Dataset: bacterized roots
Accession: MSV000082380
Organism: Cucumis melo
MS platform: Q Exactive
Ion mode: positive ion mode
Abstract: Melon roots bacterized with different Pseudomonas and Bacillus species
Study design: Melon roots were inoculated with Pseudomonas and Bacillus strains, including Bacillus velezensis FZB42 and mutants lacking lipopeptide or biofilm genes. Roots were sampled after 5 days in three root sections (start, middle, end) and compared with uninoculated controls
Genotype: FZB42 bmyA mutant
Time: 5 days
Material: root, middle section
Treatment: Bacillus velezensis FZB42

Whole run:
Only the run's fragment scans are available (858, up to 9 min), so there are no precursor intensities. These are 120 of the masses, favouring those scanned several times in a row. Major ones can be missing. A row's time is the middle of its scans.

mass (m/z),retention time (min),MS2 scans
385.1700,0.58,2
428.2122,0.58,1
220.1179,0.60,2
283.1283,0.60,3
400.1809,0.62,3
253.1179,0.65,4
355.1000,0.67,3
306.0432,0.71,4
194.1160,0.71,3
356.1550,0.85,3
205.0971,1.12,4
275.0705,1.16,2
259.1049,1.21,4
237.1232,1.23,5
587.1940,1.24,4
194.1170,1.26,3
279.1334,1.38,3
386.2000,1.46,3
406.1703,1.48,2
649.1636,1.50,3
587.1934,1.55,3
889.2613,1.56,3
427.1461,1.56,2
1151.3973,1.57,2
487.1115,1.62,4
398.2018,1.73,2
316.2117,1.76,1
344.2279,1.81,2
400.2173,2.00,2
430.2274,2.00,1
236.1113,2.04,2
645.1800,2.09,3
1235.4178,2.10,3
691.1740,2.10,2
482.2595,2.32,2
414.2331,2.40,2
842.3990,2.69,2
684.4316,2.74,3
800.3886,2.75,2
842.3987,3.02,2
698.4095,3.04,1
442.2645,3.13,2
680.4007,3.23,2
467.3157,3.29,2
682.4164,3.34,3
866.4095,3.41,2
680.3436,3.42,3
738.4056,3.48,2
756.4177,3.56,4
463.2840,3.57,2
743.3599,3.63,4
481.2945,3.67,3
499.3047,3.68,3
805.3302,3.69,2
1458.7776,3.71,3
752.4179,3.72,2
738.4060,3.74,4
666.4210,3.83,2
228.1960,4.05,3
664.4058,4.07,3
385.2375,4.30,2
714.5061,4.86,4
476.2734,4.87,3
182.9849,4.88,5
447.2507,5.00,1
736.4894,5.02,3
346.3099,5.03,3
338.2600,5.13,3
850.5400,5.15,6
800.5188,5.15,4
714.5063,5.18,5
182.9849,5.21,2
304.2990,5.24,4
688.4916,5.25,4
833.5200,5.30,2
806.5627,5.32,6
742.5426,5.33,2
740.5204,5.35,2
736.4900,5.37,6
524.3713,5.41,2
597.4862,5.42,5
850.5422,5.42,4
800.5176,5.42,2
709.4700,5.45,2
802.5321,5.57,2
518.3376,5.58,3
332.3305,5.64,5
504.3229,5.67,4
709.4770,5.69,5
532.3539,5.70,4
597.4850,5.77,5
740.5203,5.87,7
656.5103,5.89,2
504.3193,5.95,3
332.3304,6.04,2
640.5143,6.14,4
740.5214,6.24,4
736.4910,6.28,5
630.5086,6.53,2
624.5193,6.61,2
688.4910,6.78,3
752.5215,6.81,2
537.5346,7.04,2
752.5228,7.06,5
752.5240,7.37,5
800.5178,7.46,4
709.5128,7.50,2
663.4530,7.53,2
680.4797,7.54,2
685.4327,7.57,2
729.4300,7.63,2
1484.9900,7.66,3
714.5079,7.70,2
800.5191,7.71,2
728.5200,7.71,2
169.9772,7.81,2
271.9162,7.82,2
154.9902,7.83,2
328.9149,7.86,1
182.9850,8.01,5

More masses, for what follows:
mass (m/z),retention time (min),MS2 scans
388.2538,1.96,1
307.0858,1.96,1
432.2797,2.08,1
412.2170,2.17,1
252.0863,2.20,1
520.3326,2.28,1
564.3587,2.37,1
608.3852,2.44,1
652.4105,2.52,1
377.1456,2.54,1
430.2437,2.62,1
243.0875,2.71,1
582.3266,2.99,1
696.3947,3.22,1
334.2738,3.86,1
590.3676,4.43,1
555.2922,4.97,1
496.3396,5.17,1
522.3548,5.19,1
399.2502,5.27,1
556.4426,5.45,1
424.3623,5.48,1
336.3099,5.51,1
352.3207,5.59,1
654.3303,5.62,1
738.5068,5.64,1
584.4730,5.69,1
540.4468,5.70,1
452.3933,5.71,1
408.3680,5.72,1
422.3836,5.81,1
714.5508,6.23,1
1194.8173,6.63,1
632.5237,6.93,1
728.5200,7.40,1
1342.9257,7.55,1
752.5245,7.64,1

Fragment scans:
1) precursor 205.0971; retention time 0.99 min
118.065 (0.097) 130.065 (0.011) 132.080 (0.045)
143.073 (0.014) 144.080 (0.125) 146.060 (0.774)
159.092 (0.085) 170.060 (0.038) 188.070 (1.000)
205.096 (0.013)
Neutral formula C11H12N2O2 ([M+H]+); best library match Tryptophan, SMILES NC(Cc1c[nH]c2ccccc12)C(=O)O. Alternative with the same formula: O=C(O)CNCc1c[nH]c2ccccc12. (Organoheterocyclic compounds / Indoles and derivatives).
Annotated peaks:
m/z 118.065 C8H8N+ (C3H5NO2 lost)
m/z 130.065 C9H8N+ (C2H5NO2 lost)
m/z 132.080 C9H10N+ (C2H3NO2 lost)
m/z 144.080 C10H10N+ (CH3NO2 lost)
m/z 146.060 C9H8NO+ (C2H5NO lost)
m/z 159.092 C10H11N2+ (CH2O2 lost)
m/z 170.060 C11H8NO+ (H2O + NH3 lost)
m/z 188.070 C11H10NO2+ (NH3 lost)
m/z 205.096 precursor

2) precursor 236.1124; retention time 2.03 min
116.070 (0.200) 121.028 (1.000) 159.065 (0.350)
Likely triacetin, CC(=O)OCC(COC(C)=O)OC(C)=O (C9H14O6, [M+NH4]+).
Annotated peaks:
m/z 121.028 C7H5O2+
m/z 159.065 C7H11O4+ (C2H7NO2 lost)
Candidates for C9H14O6 [M+NH4]+, with the chance of each:
triacetin, CC(=O)OCC(COC(C)=O)OC(C)=O 0.86
1,1-diacetyloxypropan-2-yl acetate, CC(=O)OC(C)C(OC(C)=O)OC(C)=O 0.03
something else 0.11

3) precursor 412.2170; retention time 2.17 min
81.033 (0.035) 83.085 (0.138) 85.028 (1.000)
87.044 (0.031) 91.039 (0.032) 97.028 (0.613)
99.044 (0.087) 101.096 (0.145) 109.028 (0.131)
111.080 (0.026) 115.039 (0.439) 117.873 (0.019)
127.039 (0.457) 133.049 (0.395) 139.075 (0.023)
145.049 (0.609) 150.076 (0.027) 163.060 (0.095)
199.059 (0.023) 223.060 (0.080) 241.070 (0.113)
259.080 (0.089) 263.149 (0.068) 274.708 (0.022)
[M+NH4]+ of C17H30O10; probably 3-Hexenylvicianoside, CCC=CCCOC1OC(COC2OCC(O)C(O)C2O)C(O)C(O)C1O or a near isomer. Class: Fatty Acyls.
Annotated peaks:
m/z 83.085 C6H11+
m/z 85.028 C4H5O2+
m/z 97.028 C5H5O2+
m/z 99.044 C5H7O2+
m/z 101.096 C6H13O+
m/z 109.028 C6H5O2+
m/z 115.039 C5H7O3+
m/z 127.039 C6H7O3+
m/z 133.049 C5H9O4+
m/z 145.049 C6H9O4+
m/z 163.060 C6H11O5+
m/z 223.060 C11H11O5+
m/z 263.149 C12H23O6+
Candidates for C17H30O10 [M+NH4]+, with the chance of each:
3-Hexenylvicianoside, CCC=CCCOC1OC(COC2OCC(O)C(O)C2O)C(O)C(O)C1O 0.40
CCC=CCCOC1OC(COC2OC(CO)C(O)C2O)C(O)C(O)C1O 0.09
CCC=CCCOC1OC(COC2OCC(O)(CO)C2O)C(O)C(O)C1O 0.04
something else 0.47

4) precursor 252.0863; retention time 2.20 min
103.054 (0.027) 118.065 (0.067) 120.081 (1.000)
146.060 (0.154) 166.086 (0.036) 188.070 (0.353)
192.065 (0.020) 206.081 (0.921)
Likely n-carboxyacetyl-d-phenylalanine, O=C(O)CC(=O)NC(Cc1ccccc1)C(=O)O (C12H13NO5, [M+H]+). Class: Carboxylic acids and derivatives.
Annotated peaks:
m/z 118.065 C8H8N+
m/z 120.081 C8H10N+ phenylalanine immonium
m/z 146.060 C9H8NO+
m/z 188.070 C11H10NO2+ (CH2O2 + H2O lost)
m/z 206.081 C11H12NO3+ (CH2O2 lost)
Candidates for C12H13NO5 [M+H]+, with the chance of each:
n-carboxyacetyl-d-phenylalanine, O=C(O)CC(=O)NC(Cc1ccccc1)C(=O)O 0.75
something else 0.25

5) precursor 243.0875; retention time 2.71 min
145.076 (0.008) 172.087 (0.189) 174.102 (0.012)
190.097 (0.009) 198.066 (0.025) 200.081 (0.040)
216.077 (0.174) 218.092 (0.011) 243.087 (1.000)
[M+H]+, C12H10N4O2, Cc1cc2nc3nc(O)nc(O)c3nc2cc1C, lumichrome [level 2]. Compound class: Pteridines and derivatives.
Annotated peaks:
m/z 172.087 C10H10N3+ (C2HNO2 lost)
m/z 198.066 C11H8N3O+ (CH3NO lost)
m/z 200.081 C11H10N3O+ (HNCO lost)
m/z 216.077 C11H10N3O2+ (HCN lost)
m/z 243.087 precursor

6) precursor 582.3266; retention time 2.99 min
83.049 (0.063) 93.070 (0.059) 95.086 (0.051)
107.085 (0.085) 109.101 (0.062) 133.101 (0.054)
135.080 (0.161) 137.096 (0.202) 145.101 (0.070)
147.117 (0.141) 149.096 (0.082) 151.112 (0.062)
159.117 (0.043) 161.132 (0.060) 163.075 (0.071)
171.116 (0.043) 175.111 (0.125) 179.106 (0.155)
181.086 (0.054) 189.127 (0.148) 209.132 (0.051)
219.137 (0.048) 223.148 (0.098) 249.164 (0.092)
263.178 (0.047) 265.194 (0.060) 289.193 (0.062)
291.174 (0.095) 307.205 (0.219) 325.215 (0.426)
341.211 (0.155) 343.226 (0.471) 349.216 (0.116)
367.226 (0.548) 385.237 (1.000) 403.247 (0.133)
[M+NH4]+ of C30H44O10; a weak lead is CC(=O)C1C(O)CC2(C)C3CC=C4C(CC(OC5OC(CO)C(O)C(O)C5O)C(=O)C4(C)C)C3(C)C(=O)CC12C or something close to it. Class: Steroids and steroid derivatives.
Annotated peaks:
m/z 83.049 C5H7O+
m/z 93.070 C7H9+
m/z 95.086 C7H11+
m/z 107.085 C8H11+
m/z 109.101 C8H13+
m/z 133.101 C10H13+
m/z 135.080 C9H11O+
m/z 137.096 C9H13O+
m/z 145.101 C11H13+
m/z 147.117 C11H15+
m/z 149.096 C10H13O+
m/z 151.112 C10H15O+
m/z 159.117 C12H15+
m/z 161.132 C12H17+
m/z 163.075 C10H11O2+
m/z 171.116 C13H15+
m/z 175.111 C12H15O+
m/z 179.106 C11H15O2+
m/z 181.086 C10H13O3+
m/z 189.127 C13H17O+
m/z 209.132 C16H17+
m/z 219.137 C14H19O2+
m/z 223.148 C17H19+
m/z 249.164 C19H21+
m/z 263.178 C20H23+
m/z 265.194 C20H25+
m/z 289.193 C22H25+
m/z 291.174 C21H23O+
m/z 307.205 C22H27O+
m/z 325.215 C22H29O2+
m/z 341.211 C22H29O3+
m/z 343.226 C22H31O3+
m/z 385.237 C24H33O4+
m/z 403.247 C24H35O5+
Candidates for C30H44O10 [M+NH4]+, with the chance of each:
CC(=O)C1C(O)CC2(C)C3CC=C4C(CC(OC5OC(CO)C(O)C(O)C5O)C(=O)C4(C)C)C3(C)C(=O)CC12C 0.39
something else 0.61

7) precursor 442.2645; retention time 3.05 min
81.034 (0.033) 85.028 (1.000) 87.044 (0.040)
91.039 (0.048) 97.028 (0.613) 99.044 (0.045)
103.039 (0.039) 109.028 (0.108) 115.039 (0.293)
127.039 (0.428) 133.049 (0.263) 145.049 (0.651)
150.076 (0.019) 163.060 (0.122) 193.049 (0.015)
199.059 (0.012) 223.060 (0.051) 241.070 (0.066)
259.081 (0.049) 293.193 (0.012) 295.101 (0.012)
2-octoxy-6-[[(2S,3R,4S,5R)-3,4,5-trihydroxyoxan-2-yl]oxymethyl]oxane-3,4,5-triol, C19H36O10, [M+NH4]+, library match (level 2). SMILES CCCCCCCCOC1OC(COC2OCC(O)C(O)C2O)C(O)C(O)C1O Regioisomers cannot be ruled out by MS2. (Fatty Acyls).
Annotated peaks:
m/z 85.028 C4H5O2+
m/z 87.044 C4H7O2+
m/z 91.039 C3H7O3+
m/z 97.028 C5H5O2+
m/z 99.044 C5H7O2+
m/z 103.039 C4H7O3+
m/z 109.028 C6H5O2+
m/z 115.039 C5H7O3+
m/z 127.039 C6H7O3+
m/z 133.049 C5H9O4+
m/z 145.049 C6H9O4+
m/z 150.076 C5H12NO4+
m/z 163.060 C6H11O5+
m/z 193.049 C10H9O4+
m/z 199.059 C9H11O5+
m/z 223.060 C11H11O5+
m/z 241.070 C11H13O6+

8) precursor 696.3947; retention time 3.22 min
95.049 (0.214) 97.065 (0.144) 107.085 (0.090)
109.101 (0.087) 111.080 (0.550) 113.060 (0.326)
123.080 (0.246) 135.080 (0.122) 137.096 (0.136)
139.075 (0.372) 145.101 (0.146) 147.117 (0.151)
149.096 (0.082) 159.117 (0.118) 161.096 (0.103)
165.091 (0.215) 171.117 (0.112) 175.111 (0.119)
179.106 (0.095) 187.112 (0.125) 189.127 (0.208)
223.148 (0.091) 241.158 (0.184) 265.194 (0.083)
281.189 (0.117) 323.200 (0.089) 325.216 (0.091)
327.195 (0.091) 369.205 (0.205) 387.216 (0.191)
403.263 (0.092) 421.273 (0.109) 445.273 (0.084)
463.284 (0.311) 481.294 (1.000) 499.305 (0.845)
Level 3: C36H54O12 | [M+NH4]+ | arvenin III or isomer | CC(C)(O)C=CC(=O)C(C)(O)C1C(O)CC2(C)C3CC=C4C(CC(OC5OC(CO)C(O)C(O)C5O)C(=O)C4(C)C)C3(C)C(=O)CC12C. Compound class: Lipids and lipid-like molecules / Steroids and steroid derivatives.
Annotated peaks:
m/z 95.049 C6H7O+
m/z 97.065 C6H9O+
m/z 107.085 C8H11+
m/z 109.101 C8H13+
m/z 111.080 C7H11O+
m/z 113.060 C6H9O2+
m/z 123.080 C8H11O+
m/z 135.080 C9H11O+
m/z 137.096 C9H13O+
m/z 139.075 C8H11O2+
m/z 145.101 C11H13+
m/z 147.117 C11H15+
m/z 149.096 C10H13O+
m/z 159.117 C12H15+
m/z 161.096 C11H13O+
m/z 171.117 C13H15+
m/z 175.111 C12H15O+
m/z 187.112 C13H15O+
m/z 189.127 C13H17O+
m/z 223.148 C17H19+
m/z 241.158 C17H21O+
m/z 369.205 C23H29O4+
m/z 387.216 C23H31O5+
m/z 499.305 C30H43O6+

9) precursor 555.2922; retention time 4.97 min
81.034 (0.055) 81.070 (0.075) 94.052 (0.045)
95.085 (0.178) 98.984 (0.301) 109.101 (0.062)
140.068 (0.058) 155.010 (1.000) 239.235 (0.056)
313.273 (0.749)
Likely the lipid LPI 16:0 (C25H49O12P, [M+H-H2O]+).
Annotated peaks:
m/z 81.034 C5H5O+
m/z 81.070 C6H9+
m/z 95.085 C7H11+
m/z 98.984 H4O4P+
m/z 109.101 C8H13+
m/z 155.010 C3H8O5P+
m/z 313.273 C19H37O3+

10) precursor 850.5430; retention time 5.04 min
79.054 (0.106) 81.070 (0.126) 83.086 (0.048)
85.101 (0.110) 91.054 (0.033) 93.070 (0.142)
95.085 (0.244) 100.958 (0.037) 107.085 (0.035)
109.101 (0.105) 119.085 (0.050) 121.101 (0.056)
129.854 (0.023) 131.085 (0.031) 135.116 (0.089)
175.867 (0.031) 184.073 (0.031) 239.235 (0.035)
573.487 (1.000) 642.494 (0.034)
[M+NH4]+ of PI 34:3, C43H77O13P (rule-based lipid annotation).
Annotated peaks:
m/z 79.054 C6H7+
m/z 81.070 C6H9+
m/z 83.086 C6H11+
m/z 85.101 C6H13+
m/z 93.070 C7H9+
m/z 95.085 C7H11+
m/z 109.101 C8H13+
m/z 119.085 C9H11+
m/z 121.101 C9H13+
m/z 135.116 C10H15+
m/z 573.487 C37H65O4+

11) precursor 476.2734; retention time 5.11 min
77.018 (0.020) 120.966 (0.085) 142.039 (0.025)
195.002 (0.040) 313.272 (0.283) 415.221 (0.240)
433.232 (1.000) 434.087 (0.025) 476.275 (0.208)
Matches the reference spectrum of LPE 16:0: C21H44NO7P, ion [M+Na]+. Branching and the place of the chain on the backbone are not determined. Class: lysophosphatidylethanolamine.
Annotated peaks:
m/z 195.002 C3H9NaO6P+
m/z 313.272 C19H37O3+
m/z 415.221 C19H37NaO6P+ (C2H7NO lost)
m/z 433.232 C19H39NaO7P+ (C2H5N lost)
m/z 476.275 precursor

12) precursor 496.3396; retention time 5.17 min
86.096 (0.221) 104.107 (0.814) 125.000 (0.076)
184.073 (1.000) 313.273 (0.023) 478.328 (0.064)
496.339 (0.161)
LPC 16:0, C24H50NO7P, [M+H]+; lysophosphatidylcholine by its class-specific fragments. The spectrum gives chain length, not branching or attachment site.
Annotated peaks:
m/z 86.096 C5H12N+
m/z 104.107 C5H14NO+
m/z 125.000 C2H6O4P+
m/z 184.073 C5H15NO4P+
m/z 478.328 C24H49NO6P+ (H2O lost)
m/z 496.339 precursor

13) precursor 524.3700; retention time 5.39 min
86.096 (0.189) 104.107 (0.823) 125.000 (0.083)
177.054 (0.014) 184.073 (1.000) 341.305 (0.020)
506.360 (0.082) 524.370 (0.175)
Lipid: LPC 18:0 (C26H54NO7P, [M+H]+).
Annotated peaks:
m/z 86.096 C5H12N+
m/z 104.107 C5H14NO+
m/z 125.000 C2H6O4P+
m/z 184.073 C5H15NO4P+
m/z 506.360 C26H53NO6P+ (H2O lost)
m/z 524.370 precursor

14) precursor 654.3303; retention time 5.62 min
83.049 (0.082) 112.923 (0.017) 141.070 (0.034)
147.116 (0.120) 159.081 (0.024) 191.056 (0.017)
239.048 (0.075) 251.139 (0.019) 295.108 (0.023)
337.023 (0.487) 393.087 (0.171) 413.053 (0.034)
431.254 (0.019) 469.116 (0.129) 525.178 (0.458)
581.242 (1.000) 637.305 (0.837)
Tentatively CC(C)(C)c1ccc(OP2(=O)OCC3(CO2)COP(=O)(Oc2ccc(C(C)(C)C)cc2C(C)(C)C)OC3)c(C(C)(C)C)c1 (C33H50O8P2, [M+NH4]+). Class: Organic phosphoric acids and derivatives.
Annotated peaks:
m/z 83.049 C5H7O+
m/z 147.116 C11H15+
m/z 337.023 C11H15O8P2+
m/z 393.087 C15H23O8P2+
m/z 469.116 C21H27O8P2+
m/z 525.178 C25H35O8P2+
m/z 581.242 C29H43O8P2+ (C4H11N lost)
m/z 637.305 C33H51O8P2+ (NH3 lost)
Candidates for C33H50O8P2 [M+NH4]+, with the chance of each:
CC(C)(C)c1ccc(OP2(=O)OCC3(CO2)COP(=O)(Oc2ccc(C(C)(C)C)cc2C(C)(C)C)OC3)c(C(C)(C)C)c1 0.66
something else 0.34

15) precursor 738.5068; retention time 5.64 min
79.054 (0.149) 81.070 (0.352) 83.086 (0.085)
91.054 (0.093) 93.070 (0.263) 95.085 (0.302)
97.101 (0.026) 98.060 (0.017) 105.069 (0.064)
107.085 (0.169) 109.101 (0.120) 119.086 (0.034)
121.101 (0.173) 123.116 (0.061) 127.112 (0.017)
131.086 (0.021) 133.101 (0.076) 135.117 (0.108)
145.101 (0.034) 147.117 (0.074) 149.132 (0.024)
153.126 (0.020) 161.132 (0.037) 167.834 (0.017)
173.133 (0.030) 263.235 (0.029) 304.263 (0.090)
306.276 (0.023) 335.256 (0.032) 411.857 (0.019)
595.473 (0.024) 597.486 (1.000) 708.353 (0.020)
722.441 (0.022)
Level 3: PE 36:5 | C41H72NO8P | [M+H]+.
Annotated peaks:
m/z 79.054 C6H7+
m/z 81.070 C6H9+
m/z 83.086 C6H11+
m/z 91.054 C7H7+
m/z 93.070 C7H9+
m/z 95.085 C7H11+
m/z 105.069 C8H9+
m/z 107.085 C8H11+
m/z 109.101 C8H13+
m/z 121.101 C9H13+
m/z 123.116 C9H15+
m/z 133.101 C10H13+
m/z 135.117 C10H15+
m/z 147.117 C11H15+
m/z 304.263 C20H34NO+
m/z 597.486 C39H65O4+

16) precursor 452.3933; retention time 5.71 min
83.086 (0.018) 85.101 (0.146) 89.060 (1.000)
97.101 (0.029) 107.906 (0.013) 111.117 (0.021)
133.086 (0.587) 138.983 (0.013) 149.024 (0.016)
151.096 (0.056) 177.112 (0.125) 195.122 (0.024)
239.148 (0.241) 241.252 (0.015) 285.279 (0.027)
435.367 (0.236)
[M+NH4]+ of C24H50O6; a weak lead is CCCCCCCCCCCCCCOCCOCCOCCOCCOCCO or something close to it. Class: Organooxygen compounds.
Annotated peaks:
m/z 85.101 C6H13+
m/z 151.096 C6H15O4+
m/z 239.148 C10H23O6+
m/z 435.367 C24H51O6+ (NH3 lost)

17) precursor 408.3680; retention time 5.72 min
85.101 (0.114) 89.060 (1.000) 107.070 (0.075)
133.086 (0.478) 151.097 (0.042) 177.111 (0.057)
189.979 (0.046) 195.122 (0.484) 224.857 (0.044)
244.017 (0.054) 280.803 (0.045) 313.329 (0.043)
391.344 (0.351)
[M+NH4]+ of C22H46O5; a weak lead is 2-[2-[2-(2-tetradecoxyethoxy)ethoxy]ethoxy]ethanol, CCCCCCCCCCCCCCOCCOCCOCCOCCO or something close to it. Class: Organooxygen compounds.
Annotated peaks:
m/z 85.101 C6H13+
m/z 107.070 C4H11O3+
m/z 195.122 C8H19O5+

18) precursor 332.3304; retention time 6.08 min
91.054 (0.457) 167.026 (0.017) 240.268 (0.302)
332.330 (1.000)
[M]+ of C23H42N; a weak lead is Benzyl-dimethyl-tetradecylammonium, CCCCCCCCCCCCCC[N+](C)(C)Cc1ccccc1 or something close to it. Class: Benzene and substituted derivatives.
Annotated peaks:
m/z 91.054 C7H7+
m/z 240.268 C16H34N+ (C7H8 lost)
m/z 332.330 precursor

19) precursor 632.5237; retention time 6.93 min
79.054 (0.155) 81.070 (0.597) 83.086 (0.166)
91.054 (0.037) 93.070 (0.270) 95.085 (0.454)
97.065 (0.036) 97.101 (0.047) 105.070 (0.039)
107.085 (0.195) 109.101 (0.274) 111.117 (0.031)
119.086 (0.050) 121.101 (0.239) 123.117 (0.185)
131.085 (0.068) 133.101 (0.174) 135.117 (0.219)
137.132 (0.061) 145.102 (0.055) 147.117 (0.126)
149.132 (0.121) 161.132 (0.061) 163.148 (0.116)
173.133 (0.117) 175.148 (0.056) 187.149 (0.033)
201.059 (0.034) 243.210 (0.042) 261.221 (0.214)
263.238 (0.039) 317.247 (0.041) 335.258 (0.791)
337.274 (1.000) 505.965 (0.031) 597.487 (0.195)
Lipid: DG 18:2_18:3 (C39H66O5, [M+NH4]+).
Annotated peaks:
m/z 79.054 C6H7+
m/z 81.070 C6H9+
m/z 83.086 C6H11+
m/z 93.070 C7H9+
m/z 95.085 C7H11+
m/z 97.101 C7H13+
m/z 107.085 C8H11+
m/z 109.101 C8H13+
m/z 119.086 C9H11+
m/z 121.101 C9H13+
m/z 123.117 C9H15+
m/z 131.085 C10H11+
m/z 133.101 C10H13+
m/z 135.117 C10H15+
m/z 137.132 C10H17+
m/z 145.102 C11H13+
m/z 147.117 C11H15+
m/z 149.132 C11H17+
m/z 161.132 C12H17+
m/z 163.148 C12H19+
m/z 173.133 C13H17+
m/z 175.148 C13H19+
m/z 243.210 C18H27+
m/z 261.221 C18H29O+
m/z 317.247 C21H33O2+
m/z 335.258 C21H35O3+
m/z 337.274 C21H37O3+
m/z 597.487 C39H65O4+ (H2O + NH3 lost)

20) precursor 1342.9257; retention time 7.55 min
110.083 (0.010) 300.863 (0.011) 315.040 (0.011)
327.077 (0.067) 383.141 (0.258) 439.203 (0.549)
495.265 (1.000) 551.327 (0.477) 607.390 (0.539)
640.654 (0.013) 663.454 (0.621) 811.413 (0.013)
Tentatively Tris(2,4-di-tert-butylphenyl)phosphate, CC(C)(C)c1ccc(OP(=O)(Oc2ccc(C(C)(C)C)cc2C(C)(C)C)Oc2ccc(C(C)(C)C)cc2C(C)(C)C)c(C(C)(C)C)c1 (C42H63O4P, [2M+NH4]+). Another ion of the same compound would help confirm this.
Annotated peaks:
m/z 383.141 C22H24O4P+
m/z 439.203 C26H32O4P+
m/z 495.265 C30H40O4P+

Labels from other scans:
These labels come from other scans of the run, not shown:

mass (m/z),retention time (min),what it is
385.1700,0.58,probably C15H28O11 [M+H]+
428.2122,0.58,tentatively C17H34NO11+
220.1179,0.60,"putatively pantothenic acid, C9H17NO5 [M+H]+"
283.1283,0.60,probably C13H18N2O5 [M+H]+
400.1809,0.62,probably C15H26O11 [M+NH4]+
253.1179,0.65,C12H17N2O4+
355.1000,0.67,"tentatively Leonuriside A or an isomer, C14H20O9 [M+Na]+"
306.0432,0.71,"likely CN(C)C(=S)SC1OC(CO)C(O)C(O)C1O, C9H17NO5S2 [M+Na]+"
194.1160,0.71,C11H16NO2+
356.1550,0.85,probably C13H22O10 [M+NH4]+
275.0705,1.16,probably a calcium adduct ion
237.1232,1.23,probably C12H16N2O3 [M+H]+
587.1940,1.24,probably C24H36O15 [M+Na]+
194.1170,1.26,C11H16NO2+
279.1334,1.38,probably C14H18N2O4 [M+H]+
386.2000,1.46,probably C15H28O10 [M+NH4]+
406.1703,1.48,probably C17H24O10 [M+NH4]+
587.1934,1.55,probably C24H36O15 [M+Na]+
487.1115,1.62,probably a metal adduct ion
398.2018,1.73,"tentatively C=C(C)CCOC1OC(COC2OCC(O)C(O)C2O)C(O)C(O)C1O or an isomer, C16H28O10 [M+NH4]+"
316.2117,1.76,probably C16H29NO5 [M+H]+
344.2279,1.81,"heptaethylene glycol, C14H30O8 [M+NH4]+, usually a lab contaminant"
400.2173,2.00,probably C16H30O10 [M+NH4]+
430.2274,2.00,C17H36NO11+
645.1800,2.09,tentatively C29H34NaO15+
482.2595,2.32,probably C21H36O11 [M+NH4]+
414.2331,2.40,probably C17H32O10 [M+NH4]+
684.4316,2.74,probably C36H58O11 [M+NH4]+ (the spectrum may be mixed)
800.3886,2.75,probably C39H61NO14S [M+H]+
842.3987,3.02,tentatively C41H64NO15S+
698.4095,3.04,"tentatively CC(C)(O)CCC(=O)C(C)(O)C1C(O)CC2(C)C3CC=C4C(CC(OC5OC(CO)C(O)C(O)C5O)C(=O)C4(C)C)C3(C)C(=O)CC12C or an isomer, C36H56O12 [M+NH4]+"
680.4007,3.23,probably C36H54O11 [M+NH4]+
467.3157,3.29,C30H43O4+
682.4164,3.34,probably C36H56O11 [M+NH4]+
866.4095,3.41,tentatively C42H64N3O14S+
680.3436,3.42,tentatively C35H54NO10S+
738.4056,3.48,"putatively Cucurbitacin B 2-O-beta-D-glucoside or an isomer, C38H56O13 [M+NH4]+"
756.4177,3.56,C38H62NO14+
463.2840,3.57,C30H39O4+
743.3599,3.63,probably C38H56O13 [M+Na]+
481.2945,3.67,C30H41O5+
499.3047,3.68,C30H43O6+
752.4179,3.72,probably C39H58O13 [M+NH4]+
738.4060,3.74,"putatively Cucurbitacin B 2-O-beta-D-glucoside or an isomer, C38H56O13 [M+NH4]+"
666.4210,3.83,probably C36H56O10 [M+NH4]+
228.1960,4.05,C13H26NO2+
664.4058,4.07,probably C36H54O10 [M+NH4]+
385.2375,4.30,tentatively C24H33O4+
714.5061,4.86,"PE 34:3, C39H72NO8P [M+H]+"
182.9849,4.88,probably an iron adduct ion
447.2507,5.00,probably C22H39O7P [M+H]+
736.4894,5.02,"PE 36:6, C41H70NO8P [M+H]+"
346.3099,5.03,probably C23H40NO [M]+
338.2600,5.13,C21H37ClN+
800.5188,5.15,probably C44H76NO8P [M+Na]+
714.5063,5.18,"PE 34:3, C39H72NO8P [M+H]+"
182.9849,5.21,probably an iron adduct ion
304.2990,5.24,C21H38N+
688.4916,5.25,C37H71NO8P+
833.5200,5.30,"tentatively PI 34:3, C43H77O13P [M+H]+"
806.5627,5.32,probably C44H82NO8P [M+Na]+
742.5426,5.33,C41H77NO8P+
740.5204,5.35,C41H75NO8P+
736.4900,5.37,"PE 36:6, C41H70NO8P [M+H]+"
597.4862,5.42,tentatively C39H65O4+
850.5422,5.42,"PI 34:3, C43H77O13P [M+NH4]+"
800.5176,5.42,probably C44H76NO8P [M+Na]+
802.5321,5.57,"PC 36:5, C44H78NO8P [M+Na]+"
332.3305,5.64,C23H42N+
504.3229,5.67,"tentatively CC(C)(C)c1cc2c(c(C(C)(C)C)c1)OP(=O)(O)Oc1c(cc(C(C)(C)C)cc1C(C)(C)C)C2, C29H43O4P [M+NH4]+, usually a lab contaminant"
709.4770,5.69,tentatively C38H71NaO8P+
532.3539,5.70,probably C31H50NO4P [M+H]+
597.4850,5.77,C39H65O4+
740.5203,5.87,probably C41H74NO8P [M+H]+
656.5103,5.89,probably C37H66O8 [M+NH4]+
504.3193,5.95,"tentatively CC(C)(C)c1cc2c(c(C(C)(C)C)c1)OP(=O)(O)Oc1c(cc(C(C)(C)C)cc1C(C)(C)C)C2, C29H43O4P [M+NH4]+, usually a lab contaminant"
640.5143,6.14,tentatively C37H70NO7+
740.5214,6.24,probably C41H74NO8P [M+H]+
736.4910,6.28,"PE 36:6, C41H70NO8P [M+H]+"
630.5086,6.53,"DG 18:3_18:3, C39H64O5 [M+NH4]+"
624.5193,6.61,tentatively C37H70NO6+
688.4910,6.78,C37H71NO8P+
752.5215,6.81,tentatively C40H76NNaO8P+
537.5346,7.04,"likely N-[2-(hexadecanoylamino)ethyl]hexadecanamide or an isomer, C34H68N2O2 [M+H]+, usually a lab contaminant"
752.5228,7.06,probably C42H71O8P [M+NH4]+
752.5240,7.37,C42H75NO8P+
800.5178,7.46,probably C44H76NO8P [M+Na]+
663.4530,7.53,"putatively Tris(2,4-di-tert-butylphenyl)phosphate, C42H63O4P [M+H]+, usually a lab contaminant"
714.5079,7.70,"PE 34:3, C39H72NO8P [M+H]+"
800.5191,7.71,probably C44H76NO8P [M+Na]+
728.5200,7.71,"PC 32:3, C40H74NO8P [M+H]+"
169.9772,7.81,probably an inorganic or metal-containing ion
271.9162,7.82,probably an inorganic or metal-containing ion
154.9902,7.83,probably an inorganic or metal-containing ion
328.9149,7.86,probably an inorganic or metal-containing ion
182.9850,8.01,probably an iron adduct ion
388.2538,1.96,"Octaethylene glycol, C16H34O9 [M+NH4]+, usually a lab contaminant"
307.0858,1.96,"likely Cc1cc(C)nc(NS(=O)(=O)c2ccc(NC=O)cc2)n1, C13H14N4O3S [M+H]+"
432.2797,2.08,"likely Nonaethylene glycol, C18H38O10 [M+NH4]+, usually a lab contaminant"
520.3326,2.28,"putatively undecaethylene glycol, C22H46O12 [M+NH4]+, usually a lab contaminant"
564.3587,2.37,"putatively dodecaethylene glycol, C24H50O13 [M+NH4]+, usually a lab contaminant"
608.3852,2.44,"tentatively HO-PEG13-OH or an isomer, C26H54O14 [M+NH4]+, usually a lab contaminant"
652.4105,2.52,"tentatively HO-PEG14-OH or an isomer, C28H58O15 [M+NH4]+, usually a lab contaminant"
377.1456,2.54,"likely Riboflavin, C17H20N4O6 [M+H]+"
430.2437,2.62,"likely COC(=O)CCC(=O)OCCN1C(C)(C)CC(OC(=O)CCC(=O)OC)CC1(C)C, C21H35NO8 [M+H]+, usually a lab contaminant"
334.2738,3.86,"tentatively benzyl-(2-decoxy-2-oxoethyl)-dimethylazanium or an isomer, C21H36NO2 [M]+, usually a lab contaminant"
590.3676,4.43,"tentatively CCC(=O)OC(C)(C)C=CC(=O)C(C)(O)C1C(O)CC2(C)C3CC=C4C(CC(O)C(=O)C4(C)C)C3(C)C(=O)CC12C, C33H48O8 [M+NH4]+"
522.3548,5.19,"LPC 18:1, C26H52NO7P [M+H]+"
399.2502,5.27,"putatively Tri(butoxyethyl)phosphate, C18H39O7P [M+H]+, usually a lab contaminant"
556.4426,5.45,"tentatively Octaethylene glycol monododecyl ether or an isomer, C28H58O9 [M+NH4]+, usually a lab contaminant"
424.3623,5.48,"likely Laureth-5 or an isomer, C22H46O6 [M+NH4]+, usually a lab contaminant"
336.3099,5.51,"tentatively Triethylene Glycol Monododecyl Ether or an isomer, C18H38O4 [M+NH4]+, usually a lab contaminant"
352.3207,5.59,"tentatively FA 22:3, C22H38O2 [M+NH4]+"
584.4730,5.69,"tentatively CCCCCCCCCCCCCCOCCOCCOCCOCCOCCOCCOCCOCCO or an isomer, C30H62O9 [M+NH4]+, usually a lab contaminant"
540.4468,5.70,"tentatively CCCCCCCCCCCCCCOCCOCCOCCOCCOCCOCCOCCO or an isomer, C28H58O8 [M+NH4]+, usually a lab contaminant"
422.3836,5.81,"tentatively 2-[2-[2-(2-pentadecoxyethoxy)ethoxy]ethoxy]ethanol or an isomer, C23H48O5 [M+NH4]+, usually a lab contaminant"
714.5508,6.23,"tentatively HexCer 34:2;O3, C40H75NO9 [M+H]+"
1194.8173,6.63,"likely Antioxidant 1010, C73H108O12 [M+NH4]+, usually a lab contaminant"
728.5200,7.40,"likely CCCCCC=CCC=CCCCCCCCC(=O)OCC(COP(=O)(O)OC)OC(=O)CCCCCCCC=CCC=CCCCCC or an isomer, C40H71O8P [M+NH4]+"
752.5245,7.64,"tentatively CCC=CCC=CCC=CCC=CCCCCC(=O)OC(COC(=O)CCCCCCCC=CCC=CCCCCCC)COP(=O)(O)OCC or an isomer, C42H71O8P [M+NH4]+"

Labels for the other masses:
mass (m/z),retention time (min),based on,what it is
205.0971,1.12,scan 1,"putatively Tryptophan or an isomer, C11H12N2O2 [M+H]+"
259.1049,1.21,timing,probably [M+Na]+ of the molecule that gives 237.1232 (C12H16N2O3)
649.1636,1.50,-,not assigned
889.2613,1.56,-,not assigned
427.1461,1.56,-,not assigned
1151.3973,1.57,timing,probably [2M+Na]+ of the molecule that gives 587.1934 (C24H36O15)
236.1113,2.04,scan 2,"likely triacetin, C9H14O6 [M+NH4]+"
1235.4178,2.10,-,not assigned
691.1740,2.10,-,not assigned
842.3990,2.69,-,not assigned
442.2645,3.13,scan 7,"putatively 2-octoxy-6-[[(2S,3R,4S,5R)-3,4,5-trihydroxyoxan-2-yl]oxymethyl]oxane-3,4,5-triol or an isomer, C19H36O10 [M+NH4]+"
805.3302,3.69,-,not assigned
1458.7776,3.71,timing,probably [2M+NH4]+ of the molecule that gives 738.4060 (putatively Cucurbitacin B 2-O-beta-D-glucoside or an isomer)
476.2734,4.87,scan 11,"putatively LPE 16:0, C21H44NO7P [M+Na]+"
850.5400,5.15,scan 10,"PI 34:3, C43H77O13P [M+NH4]+"
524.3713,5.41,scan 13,"LPC 18:0, C26H54NO7P [M+H]+"
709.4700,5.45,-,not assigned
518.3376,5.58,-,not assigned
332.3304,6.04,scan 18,"tentatively Benzyl-dimethyl-tetradecylammonium or an isomer, C23H42N [M]+, usually a lab contaminant"
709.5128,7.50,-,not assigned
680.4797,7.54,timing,"probably [M+NH4]+ of the molecule that gives 663.4530 (putatively Tris(2,4-di-tert-butylphenyl)phosphate), usually a lab contaminant"
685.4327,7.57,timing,"probably [M+Na]+ of the molecule that gives 663.4530 (putatively Tris(2,4-di-tert-butylphenyl)phosphate), usually a lab contaminant"
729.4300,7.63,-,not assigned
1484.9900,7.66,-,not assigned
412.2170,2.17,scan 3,"likely 3-Hexenylvicianoside or an isomer, C17H30O10 [M+NH4]+"
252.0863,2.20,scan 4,"likely n-carboxyacetyl-d-phenylalanine, C12H13NO5 [M+H]+"
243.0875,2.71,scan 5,"putatively lumichrome, C12H10N4O2 [M+H]+"
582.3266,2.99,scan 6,"tentatively CC(=O)C1C(O)CC2(C)C3CC=C4C(CC(OC5OC(CO)C(O)C(O)C5O)C(=O)C4(C)C)C3(C)C(=O)CC12C or an isomer, C30H44O10 [M+NH4]+"
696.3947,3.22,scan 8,"tentatively arvenin III or an isomer, C36H54O12 [M+NH4]+"
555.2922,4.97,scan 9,"likely LPI 16:0, C25H49O12P [M+H-H2O]+"
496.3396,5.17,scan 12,"LPC 16:0, C24H50NO7P [M+H]+"
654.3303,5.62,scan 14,"tentatively CC(C)(C)c1ccc(OP2(=O)OCC3(CO2)COP(=O)(Oc2ccc(C(C)(C)C)cc2C(C)(C)C)OC3)c(C(C)(C)C)c1, C33H50O8P2 [M+NH4]+, usually a lab contaminant"
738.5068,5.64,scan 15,"PE 36:5, C41H72NO8P [M+H]+"
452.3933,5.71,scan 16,"tentatively CCCCCCCCCCCCCCOCCOCCOCCOCCOCCO or an isomer, C24H50O6 [M+NH4]+, usually a lab contaminant"
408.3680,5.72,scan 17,"tentatively 2-[2-[2-(2-tetradecoxyethoxy)ethoxy]ethoxy]ethanol or an isomer, C22H46O5 [M+NH4]+, usually a lab contaminant"
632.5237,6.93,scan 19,"DG 18:2_18:3, C39H66O5 [M+NH4]+"
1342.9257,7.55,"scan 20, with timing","probably [2M+NH4]+ of the molecule that gives 663.4530 (putatively Tris(2,4-di-tert-butylphenyl)phosphate), usually a lab contaminant"

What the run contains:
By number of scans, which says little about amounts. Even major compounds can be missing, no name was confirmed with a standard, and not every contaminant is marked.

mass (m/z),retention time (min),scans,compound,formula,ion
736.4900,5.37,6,PE 36:6,C41H70NO8P,[M+H]+
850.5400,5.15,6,PI 34:3,C43H77O13P,[M+NH4]+
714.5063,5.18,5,PE 34:3,C39H72NO8P,[M+H]+
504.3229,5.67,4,"tentatively CC(C)(C)c1cc2c(c(C(C)(C)C)c1)OP(=O)(O)Oc1c(cc(C(C)(C)C)cc1C(C)(C)C)C2, usually a lab contaminant",C29H43O4P,[M+NH4]+
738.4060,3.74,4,putatively Cucurbitacin B 2-O-beta-D-glucoside or an isomer,C38H56O13,[M+NH4]+
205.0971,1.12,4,putatively Tryptophan or an isomer,C11H12N2O2,[M+H]+
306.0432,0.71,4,likely CN(C)C(=S)SC1OC(CO)C(O)C(O)C1O,C9H17NO5S2,[M+Na]+
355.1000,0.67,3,tentatively Leonuriside A or an isomer,C14H20O9,[M+Na]+
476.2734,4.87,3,putatively LPE 16:0,C21H44NO7P,[M+Na]+
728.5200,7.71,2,PC 32:3,C40H74NO8P,[M+H]+
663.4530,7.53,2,"putatively Tris(2,4-di-tert-butylphenyl)phosphate, usually a lab contaminant",C42H63O4P,[M+H]+
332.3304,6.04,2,"tentatively Benzyl-dimethyl-tetradecylammonium or an isomer, usually a lab contaminant",C23H42N,[M]+
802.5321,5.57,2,PC 36:5,C44H78NO8P,[M+Na]+
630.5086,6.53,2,DG 18:3_18:3,C39H64O5,[M+NH4]+
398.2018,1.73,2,tentatively C=C(C)CCOC1OC(COC2OCC(O)C(O)C2O)C(O)C(O)C1O or an isomer,C16H28O10,[M+NH4]+
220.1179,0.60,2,putatively pantothenic acid,C9H17NO5,[M+H]+
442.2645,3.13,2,"putatively 2-octoxy-6-[[(2S,3R,4S,5R)-3,4,5-trihydroxyoxan-2-yl]oxymethyl]oxane-3,4,5-triol or an isomer",C19H36O10,[M+NH4]+
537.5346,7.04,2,"likely N-[2-(hexadecanoylamino)ethyl]hexadecanamide or an isomer, usually a lab contaminant",C34H68N2O2,[M+H]+
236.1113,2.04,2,likely triacetin,C9H14O6,[M+NH4]+
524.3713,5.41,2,LPC 18:0,C26H54NO7P,[M+H]+
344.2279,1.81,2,"heptaethylene glycol, usually a lab contaminant",C14H30O8,[M+NH4]+
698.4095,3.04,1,tentatively CC(C)(O)CCC(=O)C(C)(O)C1C(O)CC2(C)C3CC=C4C(CC(OC5OC(CO)C(O)C(O)C5O)C(=O)C4(C)C)C3(C)C(=O)CC12C or an isomer,C36H56O12,[M+NH4]+
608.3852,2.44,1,"tentatively HO-PEG13-OH or an isomer, usually a lab contaminant",C26H54O14,[M+NH4]+
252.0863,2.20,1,likely n-carboxyacetyl-d-phenylalanine,C12H13NO5,[M+H]+
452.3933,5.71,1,"tentatively CCCCCCCCCCCCCCOCCOCCOCCOCCOCCO or an isomer, usually a lab contaminant",C24H50O6,[M+NH4]+
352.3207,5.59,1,tentatively FA 22:3,C22H38O2,[M+NH4]+
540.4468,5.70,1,"tentatively CCCCCCCCCCCCCCOCCOCCOCCOCCOCCOCCOCCO or an isomer, usually a lab contaminant",C28H58O8,[M+NH4]+
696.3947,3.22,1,tentatively arvenin III or an isomer,C36H54O12,[M+NH4]+
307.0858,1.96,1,likely Cc1cc(C)nc(NS(=O)(=O)c2ccc(NC=O)cc2)n1,C13H14N4O3S,[M+H]+
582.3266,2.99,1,tentatively CC(=O)C1C(O)CC2(C)C3CC=C4C(CC(OC5OC(CO)C(O)C(O)C5O)C(=O)C4(C)C)C3(C)C(=O)CC12C or an isomer,C30H44O10,[M+NH4]+
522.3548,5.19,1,LPC 18:1,C26H52NO7P,[M+H]+
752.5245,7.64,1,tentatively CCC=CCC=CCC=CCC=CCCCCC(=O)OC(COC(=O)CCCCCCCC=CCC=CCCCCCC)COP(=O)(O)OCC or an isomer,C42H71O8P,[M+NH4]+
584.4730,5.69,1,"tentatively CCCCCCCCCCCCCCOCCOCCOCCOCCOCCOCCOCCOCCO or an isomer, usually a lab contaminant",C30H62O9,[M+NH4]+
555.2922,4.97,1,likely LPI 16:0,C25H49O12P,[M+H-H2O]+
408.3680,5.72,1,"tentatively 2-[2-[2-(2-tetradecoxyethoxy)ethoxy]ethoxy]ethanol or an isomer, usually a lab contaminant",C22H46O5,[M+NH4]+
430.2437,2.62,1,"likely COC(=O)CCC(=O)OCCN1C(C)(C)CC(OC(=O)CCC(=O)OC)CC1(C)C, usually a lab contaminant",C21H35NO8,[M+H]+
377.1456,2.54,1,likely Riboflavin,C17H20N4O6,[M+H]+
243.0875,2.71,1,putatively lumichrome,C12H10N4O2,[M+H]+
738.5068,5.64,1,PE 36:5,C41H72NO8P,[M+H]+
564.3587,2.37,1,"putatively dodecaethylene glycol, usually a lab contaminant",C24H50O13,[M+NH4]+
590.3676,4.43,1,tentatively CCC(=O)OC(C)(C)C=CC(=O)C(C)(O)C1C(O)CC2(C)C3CC=C4C(CC(O)C(=O)C4(C)C)C3(C)C(=O)CC12C,C33H48O8,[M+NH4]+
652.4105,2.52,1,"tentatively HO-PEG14-OH or an isomer, usually a lab contaminant",C28H58O15,[M+NH4]+
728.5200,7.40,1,likely CCCCCC=CCC=CCCCCCCCC(=O)OCC(COP(=O)(O)OC)OC(=O)CCCCCCCC=CCC=CCCCCC or an isomer,C40H71O8P,[M+NH4]+
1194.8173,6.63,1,"likely Antioxidant 1010, usually a lab contaminant",C73H108O12,[M+NH4]+
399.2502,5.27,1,"putatively Tri(butoxyethyl)phosphate, usually a lab contaminant",C18H39O7P,[M+H]+
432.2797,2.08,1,"likely Nonaethylene glycol, usually a lab contaminant",C18H38O10,[M+NH4]+
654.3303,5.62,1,"tentatively CC(C)(C)c1ccc(OP2(=O)OCC3(CO2)COP(=O)(Oc2ccc(C(C)(C)C)cc2C(C)(C)C)OC3)c(C(C)(C)C)c1, usually a lab contaminant",C33H50O8P2,[M+NH4]+
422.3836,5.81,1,"tentatively 2-[2-[2-(2-pentadecoxyethoxy)ethoxy]ethoxy]ethanol or an isomer, usually a lab contaminant",C23H48O5,[M+NH4]+
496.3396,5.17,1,LPC 16:0,C24H50NO7P,[M+H]+
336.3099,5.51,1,"tentatively Triethylene Glycol Monododecyl Ether or an isomer, usually a lab contaminant",C18H38O4,[M+NH4]+
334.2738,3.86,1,"tentatively benzyl-(2-decoxy-2-oxoethyl)-dimethylazanium or an isomer, usually a lab contaminant",C21H36NO2,[M]+
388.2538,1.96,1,"Octaethylene glycol, usually a lab contaminant",C16H34O9,[M+NH4]+
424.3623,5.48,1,"likely Laureth-5 or an isomer, usually a lab contaminant",C22H46O6,[M+NH4]+
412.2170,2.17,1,likely 3-Hexenylvicianoside or an isomer,C17H30O10,[M+NH4]+
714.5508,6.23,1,tentatively HexCer 34:2;O3,C40H75NO9,[M+H]+
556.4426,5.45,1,"tentatively Octaethylene glycol monododecyl ether or an isomer, usually a lab contaminant",C28H58O9,[M+NH4]+
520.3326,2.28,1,"putatively undecaethylene glycol, usually a lab contaminant",C22H46O12,[M+NH4]+
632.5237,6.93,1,DG 18:2_18:3,C39H66O5,[M+NH4]+